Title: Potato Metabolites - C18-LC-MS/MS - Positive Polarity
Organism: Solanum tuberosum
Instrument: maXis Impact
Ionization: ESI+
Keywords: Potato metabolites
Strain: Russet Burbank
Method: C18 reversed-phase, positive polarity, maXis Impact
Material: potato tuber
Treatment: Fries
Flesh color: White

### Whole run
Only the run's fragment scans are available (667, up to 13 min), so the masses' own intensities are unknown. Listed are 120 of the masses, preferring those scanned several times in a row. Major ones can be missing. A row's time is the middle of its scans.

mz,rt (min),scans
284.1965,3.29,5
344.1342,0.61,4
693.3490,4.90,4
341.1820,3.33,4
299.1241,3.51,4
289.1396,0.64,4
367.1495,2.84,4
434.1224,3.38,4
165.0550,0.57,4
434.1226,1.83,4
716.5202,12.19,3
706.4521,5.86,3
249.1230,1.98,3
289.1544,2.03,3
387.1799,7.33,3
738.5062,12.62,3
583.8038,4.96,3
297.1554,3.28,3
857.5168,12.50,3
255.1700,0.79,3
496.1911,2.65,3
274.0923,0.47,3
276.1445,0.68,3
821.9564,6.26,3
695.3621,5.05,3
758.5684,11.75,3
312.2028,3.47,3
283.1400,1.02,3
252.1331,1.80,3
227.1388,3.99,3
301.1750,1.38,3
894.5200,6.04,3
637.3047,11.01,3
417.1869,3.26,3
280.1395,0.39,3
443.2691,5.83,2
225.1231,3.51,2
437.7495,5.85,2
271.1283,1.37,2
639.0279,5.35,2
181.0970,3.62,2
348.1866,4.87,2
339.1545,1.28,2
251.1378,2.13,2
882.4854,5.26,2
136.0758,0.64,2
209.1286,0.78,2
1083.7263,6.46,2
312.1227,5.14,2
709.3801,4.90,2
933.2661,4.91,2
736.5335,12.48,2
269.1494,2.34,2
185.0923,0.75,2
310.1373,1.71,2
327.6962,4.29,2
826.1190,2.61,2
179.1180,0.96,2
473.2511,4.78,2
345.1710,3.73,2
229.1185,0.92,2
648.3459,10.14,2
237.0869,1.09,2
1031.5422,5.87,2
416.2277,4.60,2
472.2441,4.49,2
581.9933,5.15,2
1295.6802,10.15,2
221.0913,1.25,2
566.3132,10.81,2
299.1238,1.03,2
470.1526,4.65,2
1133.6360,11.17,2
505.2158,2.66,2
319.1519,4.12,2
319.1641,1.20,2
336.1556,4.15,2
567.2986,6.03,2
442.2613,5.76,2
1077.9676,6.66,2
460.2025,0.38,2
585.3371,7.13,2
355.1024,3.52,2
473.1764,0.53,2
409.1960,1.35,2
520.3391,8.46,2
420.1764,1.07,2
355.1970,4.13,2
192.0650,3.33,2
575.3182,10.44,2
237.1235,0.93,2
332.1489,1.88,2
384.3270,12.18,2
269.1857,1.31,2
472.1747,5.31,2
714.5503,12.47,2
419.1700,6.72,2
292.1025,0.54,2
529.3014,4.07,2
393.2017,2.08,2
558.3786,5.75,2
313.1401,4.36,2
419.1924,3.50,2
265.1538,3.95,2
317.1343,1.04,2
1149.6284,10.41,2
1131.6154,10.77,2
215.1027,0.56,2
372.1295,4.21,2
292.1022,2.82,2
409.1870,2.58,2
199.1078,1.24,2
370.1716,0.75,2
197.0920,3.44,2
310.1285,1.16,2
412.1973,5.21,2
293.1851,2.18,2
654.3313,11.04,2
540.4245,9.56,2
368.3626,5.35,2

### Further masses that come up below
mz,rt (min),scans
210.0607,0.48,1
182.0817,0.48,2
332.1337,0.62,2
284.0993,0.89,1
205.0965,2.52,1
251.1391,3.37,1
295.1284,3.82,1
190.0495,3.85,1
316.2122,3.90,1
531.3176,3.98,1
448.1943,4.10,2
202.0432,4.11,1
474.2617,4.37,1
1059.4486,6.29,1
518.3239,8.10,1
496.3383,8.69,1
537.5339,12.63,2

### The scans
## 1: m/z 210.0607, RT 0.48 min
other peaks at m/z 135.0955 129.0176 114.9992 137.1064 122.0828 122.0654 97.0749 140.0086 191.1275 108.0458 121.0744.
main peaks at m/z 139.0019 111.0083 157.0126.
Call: Tentatively Citric acid, O=C(O)CC(O)(CC(=O)O)C(=O)O (C6H8O7, [M+NH4]+).
Annotated peaks: m/z 111.0083 C5H3O3+ | m/z 129.0176 C5H5O4+ | m/z 157.0126 C6H5O5+
Candidates for C6H8O7 [M+NH4]+, with the chance of each: Citric acid, O=C(O)CC(O)(CC(=O)O)C(=O)O (0.58) | other (0.42)

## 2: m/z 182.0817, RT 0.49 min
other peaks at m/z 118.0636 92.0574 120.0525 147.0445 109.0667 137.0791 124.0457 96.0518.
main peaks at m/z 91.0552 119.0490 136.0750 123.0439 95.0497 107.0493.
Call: Neutral formula C9H11NO3 ([M+H]+); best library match Tyrosine, SMILES NC(Cc1ccc(O)cc1)C(=O)O.
Annotated peaks: m/z 91.0552 C7H7+ benzyl/tropylium | m/z 95.0497 C6H7O+ (piece *c1ccc(O)cc1) | m/z 107.0493 C7H7O+ hydroxybenzyl | m/z 119.0490 C8H7O+ | m/z 123.0439 C7H7O2+ | m/z 136.0750 C8H10NO+ tyrosine immonium

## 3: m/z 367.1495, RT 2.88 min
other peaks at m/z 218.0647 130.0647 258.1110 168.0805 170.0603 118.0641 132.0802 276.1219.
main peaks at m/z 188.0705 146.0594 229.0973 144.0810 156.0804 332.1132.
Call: [M+H]+ of C17H22N2O7. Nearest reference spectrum 1-beta-D-Glucopyranosyl-L-tryptophan, NC(Cc1cn(C2OC(CO)C(O)C(O)C2O)c2ccccc12)C(=O)O; the fit is partial, so an isomer is as likely.
Annotated peaks: m/z 118.0641 C8H8N+ | m/z 130.0647 C9H8N+ | m/z 132.0802 C9H10N+ | m/z 144.0810 C10H10N+ | m/z 146.0594 C9H8NO+ | m/z 156.0804 C11H10N+ | m/z 168.0805 C12H10N+ | m/z 170.0603 C11H8NO+ | m/z 188.0705 C11H10NO2+ | m/z 218.0647 C8H12NO6+ | m/z 229.0973 C13H13N2O2+ | m/z 258.1110 C15H16NO3+ | m/z 276.1219 C15H18NO4+ | m/z 332.1132 C17H18NO6+

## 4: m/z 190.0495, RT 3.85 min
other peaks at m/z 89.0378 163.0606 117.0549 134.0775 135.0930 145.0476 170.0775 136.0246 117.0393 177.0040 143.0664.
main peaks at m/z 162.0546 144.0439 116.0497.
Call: Likely Kynurenic acid, O=C(O)c1cc(=O)c2ccccc2[nH]1 (C10H7NO3, [M+H]+). This scan alone may not settle the call.
Annotated peaks: m/z 89.0378 C7H5+ | m/z 116.0497 C8H6N+ | m/z 144.0439 C9H6NO+ | m/z 162.0546 C9H8NO2+
Candidates for C10H7NO3 [M+H]+, with the chance of each: Kynurenic acid, O=C(O)c1cc(=O)c2ccccc2[nH]1 (0.71) | 8-hydroxy-2-quinolinecarboxylic acid, O=C(O)c1ccc2cccc(O)c2n1 (0.04) | other (0.25)

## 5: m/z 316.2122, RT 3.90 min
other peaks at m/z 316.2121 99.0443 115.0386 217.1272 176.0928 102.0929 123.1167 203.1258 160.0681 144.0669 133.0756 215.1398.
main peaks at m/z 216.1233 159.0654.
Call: Tentatively COC(=O)CCC(=O)OCCN1C(C)(C)CC(O)CC1(C)C (C16H29NO5, [M+H]+).
Annotated peaks: m/z 99.0443 C5H7O2+ | m/z 115.0386 C5H7O3+ | m/z 123.1167 C9H15+ | m/z 159.0654 C7H11O4+ | m/z 176.0928 C7H14NO4+ | m/z 216.1233 C10H18NO4+ | m/z 316.2121 C16H30NO5+ precursor
Candidates for C16H29NO5 [M+H]+, with the chance of each: COC(=O)CCC(=O)OCCN1C(C)(C)CC(O)CC1(C)C (0.62) | other (0.38)

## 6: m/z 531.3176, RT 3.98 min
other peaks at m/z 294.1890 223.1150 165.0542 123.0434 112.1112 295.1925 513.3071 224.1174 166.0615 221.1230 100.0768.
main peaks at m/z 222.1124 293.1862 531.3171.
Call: Likely Kukoamine A, O=C(CCc1ccc(O)c(O)c1)NCCCNCCCCNCCCNC(=O)CCc1ccc(O)c(O)c1 (C28H42N4O6, [M+H]+). Class: Phenols.
Annotated peaks: m/z 165.0542 C9H9O3+ (piece *C(=O)CCc1ccc(O)c(O)c1) | m/z 222.1124 C12H16NO3+ (piece *CCCNC(=O)CCc1ccc(O)c(O)c1) | m/z 293.1862 C16H25N2O3+ (piece *CCCCNCCCNC(=O)CCc1ccc(O)c(O)c1) | m/z 531.3171 C28H43N4O6+ precursor
Candidates for C28H42N4O6 [M+H]+, with the chance of each: Kukoamine A, O=C(CCc1ccc(O)c(O)c1)NCCCNCCCCNCCCNC(=O)CCc1ccc(O)c(O)c1 (0.79) | Kukoamine B, NCCCN(CCCCNCCCNC(=O)CCc1ccc(O)c(O)c1)C(=O)CCc1ccc(O)c(O)c1 (0.14) | other (0.07)

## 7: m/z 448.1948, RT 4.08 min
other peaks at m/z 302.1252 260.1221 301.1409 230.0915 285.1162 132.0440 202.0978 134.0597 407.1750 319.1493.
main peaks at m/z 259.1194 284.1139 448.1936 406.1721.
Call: Tentatively NC1=NC2NCC(CNc3ccc(C(=O)NC(CCC(=O)O)C(=O)O)cc3)NC2C(=O)N1 (C19H25N7O6, [M+H]+). Class: Carboxylic acids and derivatives.
Annotated peaks: m/z 132.0440 C8H6NO+ | m/z 134.0597 C8H8NO+ | m/z 202.0978 C11H12N3O+ | m/z 230.0915 C12H12N3O2+ | m/z 302.1252 C14H16N5O3+ | m/z 406.1721 C18H24N5O6+ | m/z 448.1936 C19H26N7O6+ precursor
Candidates for C19H25N7O6 [M+H]+, with the chance of each: NC1=NC2NCC(CNc3ccc(C(=O)NC(CCC(=O)O)C(=O)O)cc3)NC2C(=O)N1 (0.58) | other (0.42)

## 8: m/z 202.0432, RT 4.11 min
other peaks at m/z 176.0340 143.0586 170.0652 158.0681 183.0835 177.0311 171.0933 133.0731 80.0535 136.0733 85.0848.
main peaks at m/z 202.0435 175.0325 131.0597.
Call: Tentatively Thiabendazole, c1ccc2[nH]c(-c3cscn3)nc2c1 (C10H7N3S, [M+H]+). The call may need more than this one scan.
Annotated peaks: m/z 131.0597 C8H7N2+ | m/z 175.0325 C9H7N2S+ | m/z 202.0435 C10H8N3S+ precursor
Candidates, with the chance of each: Thiabendazole, c1ccc2[nH]c(-c3cscn3)nc2c1 as [M+H]+ (0.55) | 4-(3H-benzimidazol-1-ium-1-yl)-1,3-thiazole, c1ccc2c(c1)[nH]c[n+]2-c1cscn1 as [M+H]+ (0.05) | other (0.40)

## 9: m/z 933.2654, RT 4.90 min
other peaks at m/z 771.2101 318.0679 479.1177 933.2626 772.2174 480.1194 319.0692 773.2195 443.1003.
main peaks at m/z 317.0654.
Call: Petunidin-3-coumaroyl rutinoside-5-glucoside, C43H49O23, [M]+, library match (level 2). SMILES c1(O)cc(-c2[o+]c3cc(O)cc(OC4OC(CO)C(O)C(O)C4O)c3cc2OC2OC(COC3OC(C)C(OC(=O)C=Cc4ccc(O)cc4)C(O)C3O)C(O)C(O)C2O)cc(OC)c1O Regioisomers cannot be ruled out by MS2.
Annotated peaks: m/z 317.0654 C16H13O7+ | m/z 479.1177 C22H23O12+ | m/z 771.2101 C37H39O18+ | m/z 933.2626 C43H49O23+ precursor

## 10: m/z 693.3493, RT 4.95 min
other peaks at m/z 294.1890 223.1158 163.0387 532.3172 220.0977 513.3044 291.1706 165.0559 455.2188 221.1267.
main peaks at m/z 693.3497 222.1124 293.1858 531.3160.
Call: Likely O=C(C=Cc1ccc(O)c(O)c1)NCCCN(CCCCNCCCNC(=O)CCc1ccc(O)c(O)c1)C(=O)CCc1ccc(O)c(O)c1 (C37H48N4O9, [M+H]+). Class: Phenols.
Annotated peaks: m/z 163.0387 C9H7O3+ caffeoyl acylium | m/z 220.0977 C12H14NO3+ | m/z 222.1124 C12H16NO3+ | m/z 291.1706 C16H23N2O3+ | m/z 293.1858 C16H25N2O3+ (piece *CCCCNCCCNC(=O)CCc1ccc(O)c(O)c1) | m/z 531.3160 C28H43N4O6+ | m/z 693.3497 C37H49N4O9+ precursor
Candidates for C37H48N4O9 [M+H]+, with the chance of each: O=C(C=Cc1ccc(O)c(O)c1)NCCCN(CCCCNCCCNC(=O)CCc1ccc(O)c(O)c1)C(=O)CCc1ccc(O)c(O)c1 (0.74) | other (0.26)

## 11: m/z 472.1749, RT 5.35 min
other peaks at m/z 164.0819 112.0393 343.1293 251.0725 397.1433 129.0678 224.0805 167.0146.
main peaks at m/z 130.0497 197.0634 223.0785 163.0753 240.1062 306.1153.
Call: Tentatively CC(C)(C)c1cc(O)c(SCC(NC(=O)CCC(N)C(=O)O)C(=O)NCC(=O)O)cc1O or a related isomer (C20H29N3O8S, [M+H]+).
Annotated peaks: m/z 112.0393 C5H6NO2+ | m/z 130.0497 C5H8NO3+ | m/z 163.0753 C10H11O2+ | m/z 164.0819 C8H10N3O+ | m/z 167.0146 C6H5N3OS+• | m/z 197.0634 C10H13O2S+ | m/z 223.0785 C12H15O2S+ | m/z 251.0725 C13H15O3S+ | m/z 306.1153 C16H20NO3S+ | m/z 343.1293 C18H19N2O5+ | m/z 397.1433 C18H25N2O6S+
Candidates for C20H29N3O8S [M+H]+, with the chance of each: CC(C)(C)c1cc(O)c(SCC(NC(=O)CCC(N)C(=O)O)C(=O)NCC(=O)O)cc1O (0.12) | other (0.88)

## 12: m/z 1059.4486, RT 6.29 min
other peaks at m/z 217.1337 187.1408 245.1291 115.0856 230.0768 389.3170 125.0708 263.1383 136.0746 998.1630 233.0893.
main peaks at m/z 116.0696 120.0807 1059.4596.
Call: Tentatively Ornipressin, NCCCC(NC(=O)C1CCCN1C(=O)C1CSSCC(N)C(=O)NC(Cc2ccc(O)cc2)C(=O)NC(Cc2ccccc2)C(=O)NC(CCC(N)=O)C(=O)NC(CC(N)=O)C(=O)N1)C(=O)NCC(N)=O or a related isomer (C45H63N13O12S2, [M+NH4]+).
Annotated peaks: m/z 116.0696 C5H10NO2+ | m/z 120.0807 C8H10N+ | m/z 125.0708 C6H9N2O+ | m/z 217.1337 C13H17N2O+ | m/z 1059.4596 C45H67N14O12S2+ precursor

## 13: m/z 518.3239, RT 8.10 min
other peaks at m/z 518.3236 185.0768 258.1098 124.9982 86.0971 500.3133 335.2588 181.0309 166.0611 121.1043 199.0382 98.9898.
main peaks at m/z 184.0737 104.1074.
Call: Lipid: LPC 18:3 (C26H48NO7P, [M+H]+).
Annotated peaks: m/z 86.0971 C5H12N+ | m/z 104.1074 C5H14NO+ | m/z 184.0737 C5H15NO4P+ | m/z 258.1098 C8H21NO6P+ | m/z 500.3133 C26H47NO6P+ | m/z 518.3236 C26H49NO7P+ precursor

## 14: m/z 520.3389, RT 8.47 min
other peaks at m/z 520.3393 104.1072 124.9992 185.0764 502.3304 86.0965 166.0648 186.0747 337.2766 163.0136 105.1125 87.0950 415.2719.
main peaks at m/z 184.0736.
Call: Level 3: LPC 18:2 | C26H50NO7P | [M+H]+.
Annotated peaks: m/z 86.0965 C5H12N+ | m/z 104.1072 C5H14NO+ | m/z 124.9992 C2H6O4P+ | m/z 184.0736 C5H15NO4P+ | m/z 502.3304 C26H49NO6P+ | m/z 520.3393 C26H51NO7P+ precursor

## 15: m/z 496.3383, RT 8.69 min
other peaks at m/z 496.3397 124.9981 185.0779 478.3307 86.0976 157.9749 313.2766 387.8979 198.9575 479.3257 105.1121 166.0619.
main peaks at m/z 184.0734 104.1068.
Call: [M+H]+ of LPC 16:0, C24H50NO7P (rule-based lipid annotation).
Annotated peaks: m/z 86.0976 C5H12N+ | m/z 104.1068 C5H14NO+ | m/z 184.0734 C5H15NO4P+ | m/z 478.3307 C24H49NO6P+ | m/z 496.3397 C24H51NO7P+ precursor

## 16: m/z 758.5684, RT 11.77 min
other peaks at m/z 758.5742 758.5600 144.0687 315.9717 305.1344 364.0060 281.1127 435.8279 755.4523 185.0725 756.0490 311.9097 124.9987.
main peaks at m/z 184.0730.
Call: Level 3: PC 34:2 | C42H80NO8P | [M+H]+. Only the total of carbons and double bonds is known.
Annotated peaks: m/z 124.9987 C2H6O4P+ | m/z 184.0730 C5H15NO4P+ | m/z 281.1127 C11H22O6P+ | m/z 758.5742 C42H81NO8P+ precursor

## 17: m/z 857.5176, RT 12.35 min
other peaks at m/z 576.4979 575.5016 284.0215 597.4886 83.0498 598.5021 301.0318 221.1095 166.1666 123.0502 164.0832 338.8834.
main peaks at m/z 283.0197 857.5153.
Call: Likely the lipid PI 34:2 (C43H79O13P, [M+Na]+).
Annotated peaks: m/z 83.0498 C5H7O+ | m/z 857.5153 C43H79NaO13P+ precursor

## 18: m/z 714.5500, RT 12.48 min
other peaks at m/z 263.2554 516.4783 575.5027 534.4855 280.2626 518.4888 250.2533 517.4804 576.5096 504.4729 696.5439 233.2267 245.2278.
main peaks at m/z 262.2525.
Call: A weak lead: HexCer 34:2;O3, C40H75NO9, [M+H]+.
Annotated peaks: m/z 233.2267 C17H29+ | m/z 245.2278 C18H29+ | m/z 250.2533 C17H32N+ | m/z 262.2525 C18H32N+ | m/z 280.2626 C18H34NO+ | m/z 516.4783 C34H62NO2+ | m/z 534.4855 C34H64NO3+ | m/z 575.5027 C37H67O4+ | m/z 696.5439 C40H74NO8+

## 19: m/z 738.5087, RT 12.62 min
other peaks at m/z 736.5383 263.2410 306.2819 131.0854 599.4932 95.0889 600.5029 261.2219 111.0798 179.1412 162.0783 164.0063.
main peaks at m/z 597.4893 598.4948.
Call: PE 36:5, C41H72NO8P, [M+H]+; phosphatidylethanolamine by its class-specific fragments.
Annotated peaks: m/z 111.0798 C7H11O+ | m/z 131.0854 C10H11+ | m/z 261.2219 C18H29O+ | m/z 597.4893 C39H65O4+

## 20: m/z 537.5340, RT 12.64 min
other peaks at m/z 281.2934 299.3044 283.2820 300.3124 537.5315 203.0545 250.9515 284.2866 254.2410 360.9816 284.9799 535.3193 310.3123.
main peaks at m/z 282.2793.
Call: Tentatively N-[2-(hexadecanoylamino)ethyl]hexadecanamide, CCCCCCCCCCCCCCCC(=O)NCCNC(=O)CCCCCCCCCCCCCCC or a related isomer (C34H68N2O2, [M+H]+). This scan alone may not settle the call.
Annotated peaks: m/z 281.2934 C18H37N2+ | m/z 282.2793 C18H36NO+ | m/z 299.3044 C18H39N2O+ | m/z 537.5315 C34H69N2O2+ precursor

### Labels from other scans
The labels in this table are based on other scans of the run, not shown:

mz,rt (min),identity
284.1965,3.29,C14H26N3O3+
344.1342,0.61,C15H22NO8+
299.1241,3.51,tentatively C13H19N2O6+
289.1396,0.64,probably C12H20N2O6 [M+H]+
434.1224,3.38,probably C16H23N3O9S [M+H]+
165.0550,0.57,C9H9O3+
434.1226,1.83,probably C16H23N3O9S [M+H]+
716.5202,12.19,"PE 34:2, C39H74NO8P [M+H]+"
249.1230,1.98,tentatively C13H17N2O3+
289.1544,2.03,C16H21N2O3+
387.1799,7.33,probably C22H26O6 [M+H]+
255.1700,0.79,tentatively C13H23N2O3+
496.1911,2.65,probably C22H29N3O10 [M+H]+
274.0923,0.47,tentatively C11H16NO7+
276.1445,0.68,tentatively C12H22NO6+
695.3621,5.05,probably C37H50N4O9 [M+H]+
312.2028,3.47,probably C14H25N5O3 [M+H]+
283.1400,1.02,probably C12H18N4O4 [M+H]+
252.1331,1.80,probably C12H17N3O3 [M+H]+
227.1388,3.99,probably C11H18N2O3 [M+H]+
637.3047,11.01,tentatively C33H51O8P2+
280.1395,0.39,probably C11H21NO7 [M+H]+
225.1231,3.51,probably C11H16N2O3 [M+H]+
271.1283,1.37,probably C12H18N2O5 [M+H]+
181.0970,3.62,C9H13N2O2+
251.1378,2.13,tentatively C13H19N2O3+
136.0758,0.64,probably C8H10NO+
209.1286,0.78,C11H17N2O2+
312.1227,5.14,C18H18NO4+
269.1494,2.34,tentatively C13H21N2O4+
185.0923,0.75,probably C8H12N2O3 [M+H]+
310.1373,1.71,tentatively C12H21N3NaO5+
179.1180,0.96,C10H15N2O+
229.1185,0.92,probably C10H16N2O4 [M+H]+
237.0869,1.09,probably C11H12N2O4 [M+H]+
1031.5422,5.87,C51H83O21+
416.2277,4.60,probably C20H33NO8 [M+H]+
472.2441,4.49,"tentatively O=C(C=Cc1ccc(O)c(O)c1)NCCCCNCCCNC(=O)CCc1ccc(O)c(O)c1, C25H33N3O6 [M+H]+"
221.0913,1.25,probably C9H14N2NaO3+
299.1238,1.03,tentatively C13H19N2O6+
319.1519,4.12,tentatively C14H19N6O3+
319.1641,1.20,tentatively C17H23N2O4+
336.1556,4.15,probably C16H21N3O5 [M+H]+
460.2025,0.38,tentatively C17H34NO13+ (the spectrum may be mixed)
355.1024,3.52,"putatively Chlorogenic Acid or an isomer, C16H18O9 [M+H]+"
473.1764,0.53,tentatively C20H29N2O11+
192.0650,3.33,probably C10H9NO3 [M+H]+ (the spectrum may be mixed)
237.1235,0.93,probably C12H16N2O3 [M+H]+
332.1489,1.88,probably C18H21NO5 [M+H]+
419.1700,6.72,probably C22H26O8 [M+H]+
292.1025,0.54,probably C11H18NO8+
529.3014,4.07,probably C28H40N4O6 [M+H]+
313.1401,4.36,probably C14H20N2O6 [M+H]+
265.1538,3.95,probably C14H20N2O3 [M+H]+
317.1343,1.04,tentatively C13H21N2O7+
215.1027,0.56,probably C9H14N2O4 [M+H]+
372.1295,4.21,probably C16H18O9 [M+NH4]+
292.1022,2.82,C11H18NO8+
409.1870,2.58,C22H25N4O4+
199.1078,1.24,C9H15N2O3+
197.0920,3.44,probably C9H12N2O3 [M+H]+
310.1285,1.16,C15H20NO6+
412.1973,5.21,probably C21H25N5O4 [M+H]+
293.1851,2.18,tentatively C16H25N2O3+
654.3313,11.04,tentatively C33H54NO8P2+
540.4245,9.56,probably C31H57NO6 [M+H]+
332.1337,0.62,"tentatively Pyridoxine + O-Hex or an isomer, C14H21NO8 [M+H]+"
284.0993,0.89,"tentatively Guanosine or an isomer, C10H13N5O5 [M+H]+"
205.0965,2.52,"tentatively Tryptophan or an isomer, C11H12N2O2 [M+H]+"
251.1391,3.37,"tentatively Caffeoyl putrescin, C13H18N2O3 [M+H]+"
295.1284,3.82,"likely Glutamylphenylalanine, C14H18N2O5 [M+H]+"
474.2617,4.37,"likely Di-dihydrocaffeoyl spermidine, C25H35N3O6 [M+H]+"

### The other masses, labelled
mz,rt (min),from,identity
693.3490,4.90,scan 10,"likely O=C(C=Cc1ccc(O)c(O)c1)NCCCN(CCCCNCCCNC(=O)CCc1ccc(O)c(O)c1)C(=O)CCc1ccc(O)c(O)c1, C37H48N4O9 [M+H]+"
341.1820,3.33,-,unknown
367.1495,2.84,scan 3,"tentatively 1-beta-D-Glucopyranosyl-L-tryptophan or an isomer, C17H22N2O7 [M+H]+"
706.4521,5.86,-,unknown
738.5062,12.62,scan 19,"PE 36:5, C41H72NO8P [M+H]+"
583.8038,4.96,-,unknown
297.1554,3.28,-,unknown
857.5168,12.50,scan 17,"likely PI 34:2, C43H79O13P [M+Na]+"
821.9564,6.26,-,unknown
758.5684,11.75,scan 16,"PC 34:2, C42H80NO8P [M+H]+"
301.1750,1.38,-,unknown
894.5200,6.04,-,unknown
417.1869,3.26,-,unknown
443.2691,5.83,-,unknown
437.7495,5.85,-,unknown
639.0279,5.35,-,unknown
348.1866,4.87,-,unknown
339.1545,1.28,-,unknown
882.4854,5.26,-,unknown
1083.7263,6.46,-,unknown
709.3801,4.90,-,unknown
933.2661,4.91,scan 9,"putatively Petunidin-3-coumaroyl rutinoside-5-glucoside or an isomer, C43H49O23 [M]+"
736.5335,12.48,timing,probably [M+Na]+ of the molecule that gives 714.5503 (tentatively HexCer 34:2;O3)
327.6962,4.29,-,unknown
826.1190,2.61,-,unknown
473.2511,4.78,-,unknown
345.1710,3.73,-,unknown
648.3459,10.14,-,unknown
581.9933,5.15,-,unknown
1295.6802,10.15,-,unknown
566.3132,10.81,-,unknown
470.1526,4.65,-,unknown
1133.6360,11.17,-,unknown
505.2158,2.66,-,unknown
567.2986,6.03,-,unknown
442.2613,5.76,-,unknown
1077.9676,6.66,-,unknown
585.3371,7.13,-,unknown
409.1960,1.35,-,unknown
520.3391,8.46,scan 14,"LPC 18:2, C26H50NO7P [M+H]+"
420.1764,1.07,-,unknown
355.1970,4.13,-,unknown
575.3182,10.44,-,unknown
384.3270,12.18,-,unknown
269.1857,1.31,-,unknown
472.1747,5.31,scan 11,"tentatively CC(C)(C)c1cc(O)c(SCC(NC(=O)CCC(N)C(=O)O)C(=O)NCC(=O)O)cc1O or an isomer, C20H29N3O8S [M+H]+"
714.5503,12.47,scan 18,"tentatively HexCer 34:2;O3, C40H75NO9 [M+H]+"
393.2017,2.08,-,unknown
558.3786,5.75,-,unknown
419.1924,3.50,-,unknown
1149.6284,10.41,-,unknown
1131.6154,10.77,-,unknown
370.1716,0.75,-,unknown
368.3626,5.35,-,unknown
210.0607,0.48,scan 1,"tentatively Citric acid, C6H8O7 [M+NH4]+"
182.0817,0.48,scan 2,"putatively Tyrosine, C9H11NO3 [M+H]+"
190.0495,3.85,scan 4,"likely Kynurenic acid, C10H7NO3 [M+H]+"
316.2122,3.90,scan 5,"tentatively COC(=O)CCC(=O)OCCN1C(C)(C)CC(O)CC1(C)C, C16H29NO5 [M+H]+, usually a lab contaminant"
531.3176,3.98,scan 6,"likely Kukoamine A, C28H42N4O6 [M+H]+"
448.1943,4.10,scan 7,"tentatively NC1=NC2NCC(CNc3ccc(C(=O)NC(CCC(=O)O)C(=O)O)cc3)NC2C(=O)N1, C19H25N7O6 [M+H]+"
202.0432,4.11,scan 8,"tentatively Thiabendazole, C10H7N3S [M+H]+"
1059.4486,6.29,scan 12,"tentatively Ornipressin or an isomer, C45H63N13O12S2 [M+NH4]+"
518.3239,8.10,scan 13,"LPC 18:3, C26H48NO7P [M+H]+"
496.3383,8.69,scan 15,"LPC 16:0, C24H50NO7P [M+H]+"
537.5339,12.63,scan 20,"tentatively N-[2-(hexadecanoylamino)ethyl]hexadecanamide or an isomer, C34H68N2O2 [M+H]+, usually a lab contaminant"

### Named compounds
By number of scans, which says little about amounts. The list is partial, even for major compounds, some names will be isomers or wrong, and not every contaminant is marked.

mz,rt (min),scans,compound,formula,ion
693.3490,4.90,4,likely O=C(C=Cc1ccc(O)c(O)c1)NCCCN(CCCCNCCCNC(=O)CCc1ccc(O)c(O)c1)C(=O)CCc1ccc(O)c(O)c1,C37H48N4O9,[M+H]+
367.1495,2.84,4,tentatively 1-beta-D-Glucopyranosyl-L-tryptophan or an isomer,C17H22N2O7,[M+H]+
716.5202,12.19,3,PE 34:2,C39H74NO8P,[M+H]+
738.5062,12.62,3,PE 36:5,C41H72NO8P,[M+H]+
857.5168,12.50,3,likely PI 34:2,C43H79O13P,[M+Na]+
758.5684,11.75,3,PC 34:2,C42H80NO8P,[M+H]+
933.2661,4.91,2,putatively Petunidin-3-coumaroyl rutinoside-5-glucoside or an isomer,C43H49O23,[M]+
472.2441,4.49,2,tentatively O=C(C=Cc1ccc(O)c(O)c1)NCCCCNCCCNC(=O)CCc1ccc(O)c(O)c1,C25H33N3O6,[M+H]+
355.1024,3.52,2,putatively Chlorogenic Acid or an isomer,C16H18O9,[M+H]+
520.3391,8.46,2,LPC 18:2,C26H50NO7P,[M+H]+
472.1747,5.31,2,tentatively CC(C)(C)c1cc(O)c(SCC(NC(=O)CCC(N)C(=O)O)C(=O)NCC(=O)O)cc1O or an isomer,C20H29N3O8S,[M+H]+
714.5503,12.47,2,tentatively HexCer 34:2;O3,C40H75NO9,[M+H]+
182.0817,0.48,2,putatively Tyrosine,C9H11NO3,[M+H]+
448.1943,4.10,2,tentatively NC1=NC2NCC(CNc3ccc(C(=O)NC(CCC(=O)O)C(=O)O)cc3)NC2C(=O)N1,C19H25N7O6,[M+H]+
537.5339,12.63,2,"tentatively N-[2-(hexadecanoylamino)ethyl]hexadecanamide or an isomer, usually a lab contaminant",C34H68N2O2,[M+H]+
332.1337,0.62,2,tentatively Pyridoxine + O-Hex or an isomer,C14H21NO8,[M+H]+
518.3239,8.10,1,LPC 18:3,C26H48NO7P,[M+H]+
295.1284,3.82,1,likely Glutamylphenylalanine,C14H18N2O5,[M+H]+
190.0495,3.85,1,likely Kynurenic acid,C10H7NO3,[M+H]+
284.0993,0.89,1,tentatively Guanosine or an isomer,C10H13N5O5,[M+H]+
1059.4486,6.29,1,tentatively Ornipressin or an isomer,C45H63N13O12S2,[M+NH4]+
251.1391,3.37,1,tentatively Caffeoyl putrescin,C13H18N2O3,[M+H]+
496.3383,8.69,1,LPC 16:0,C24H50NO7P,[M+H]+
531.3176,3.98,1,likely Kukoamine A,C28H42N4O6,[M+H]+
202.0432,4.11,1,tentatively Thiabendazole,C10H7N3S,[M+H]+
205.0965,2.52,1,tentatively Tryptophan or an isomer,C11H12N2O2,[M+H]+
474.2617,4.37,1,likely Di-dihydrocaffeoyl spermidine,C25H35N3O6,[M+H]+
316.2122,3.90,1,"tentatively COC(=O)CCC(=O)OCCN1C(C)(C)CC(O)CC1(C)C, usually a lab contaminant",C16H29NO5,[M+H]+
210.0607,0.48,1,tentatively Citric acid,C6H8O7,[M+NH4]+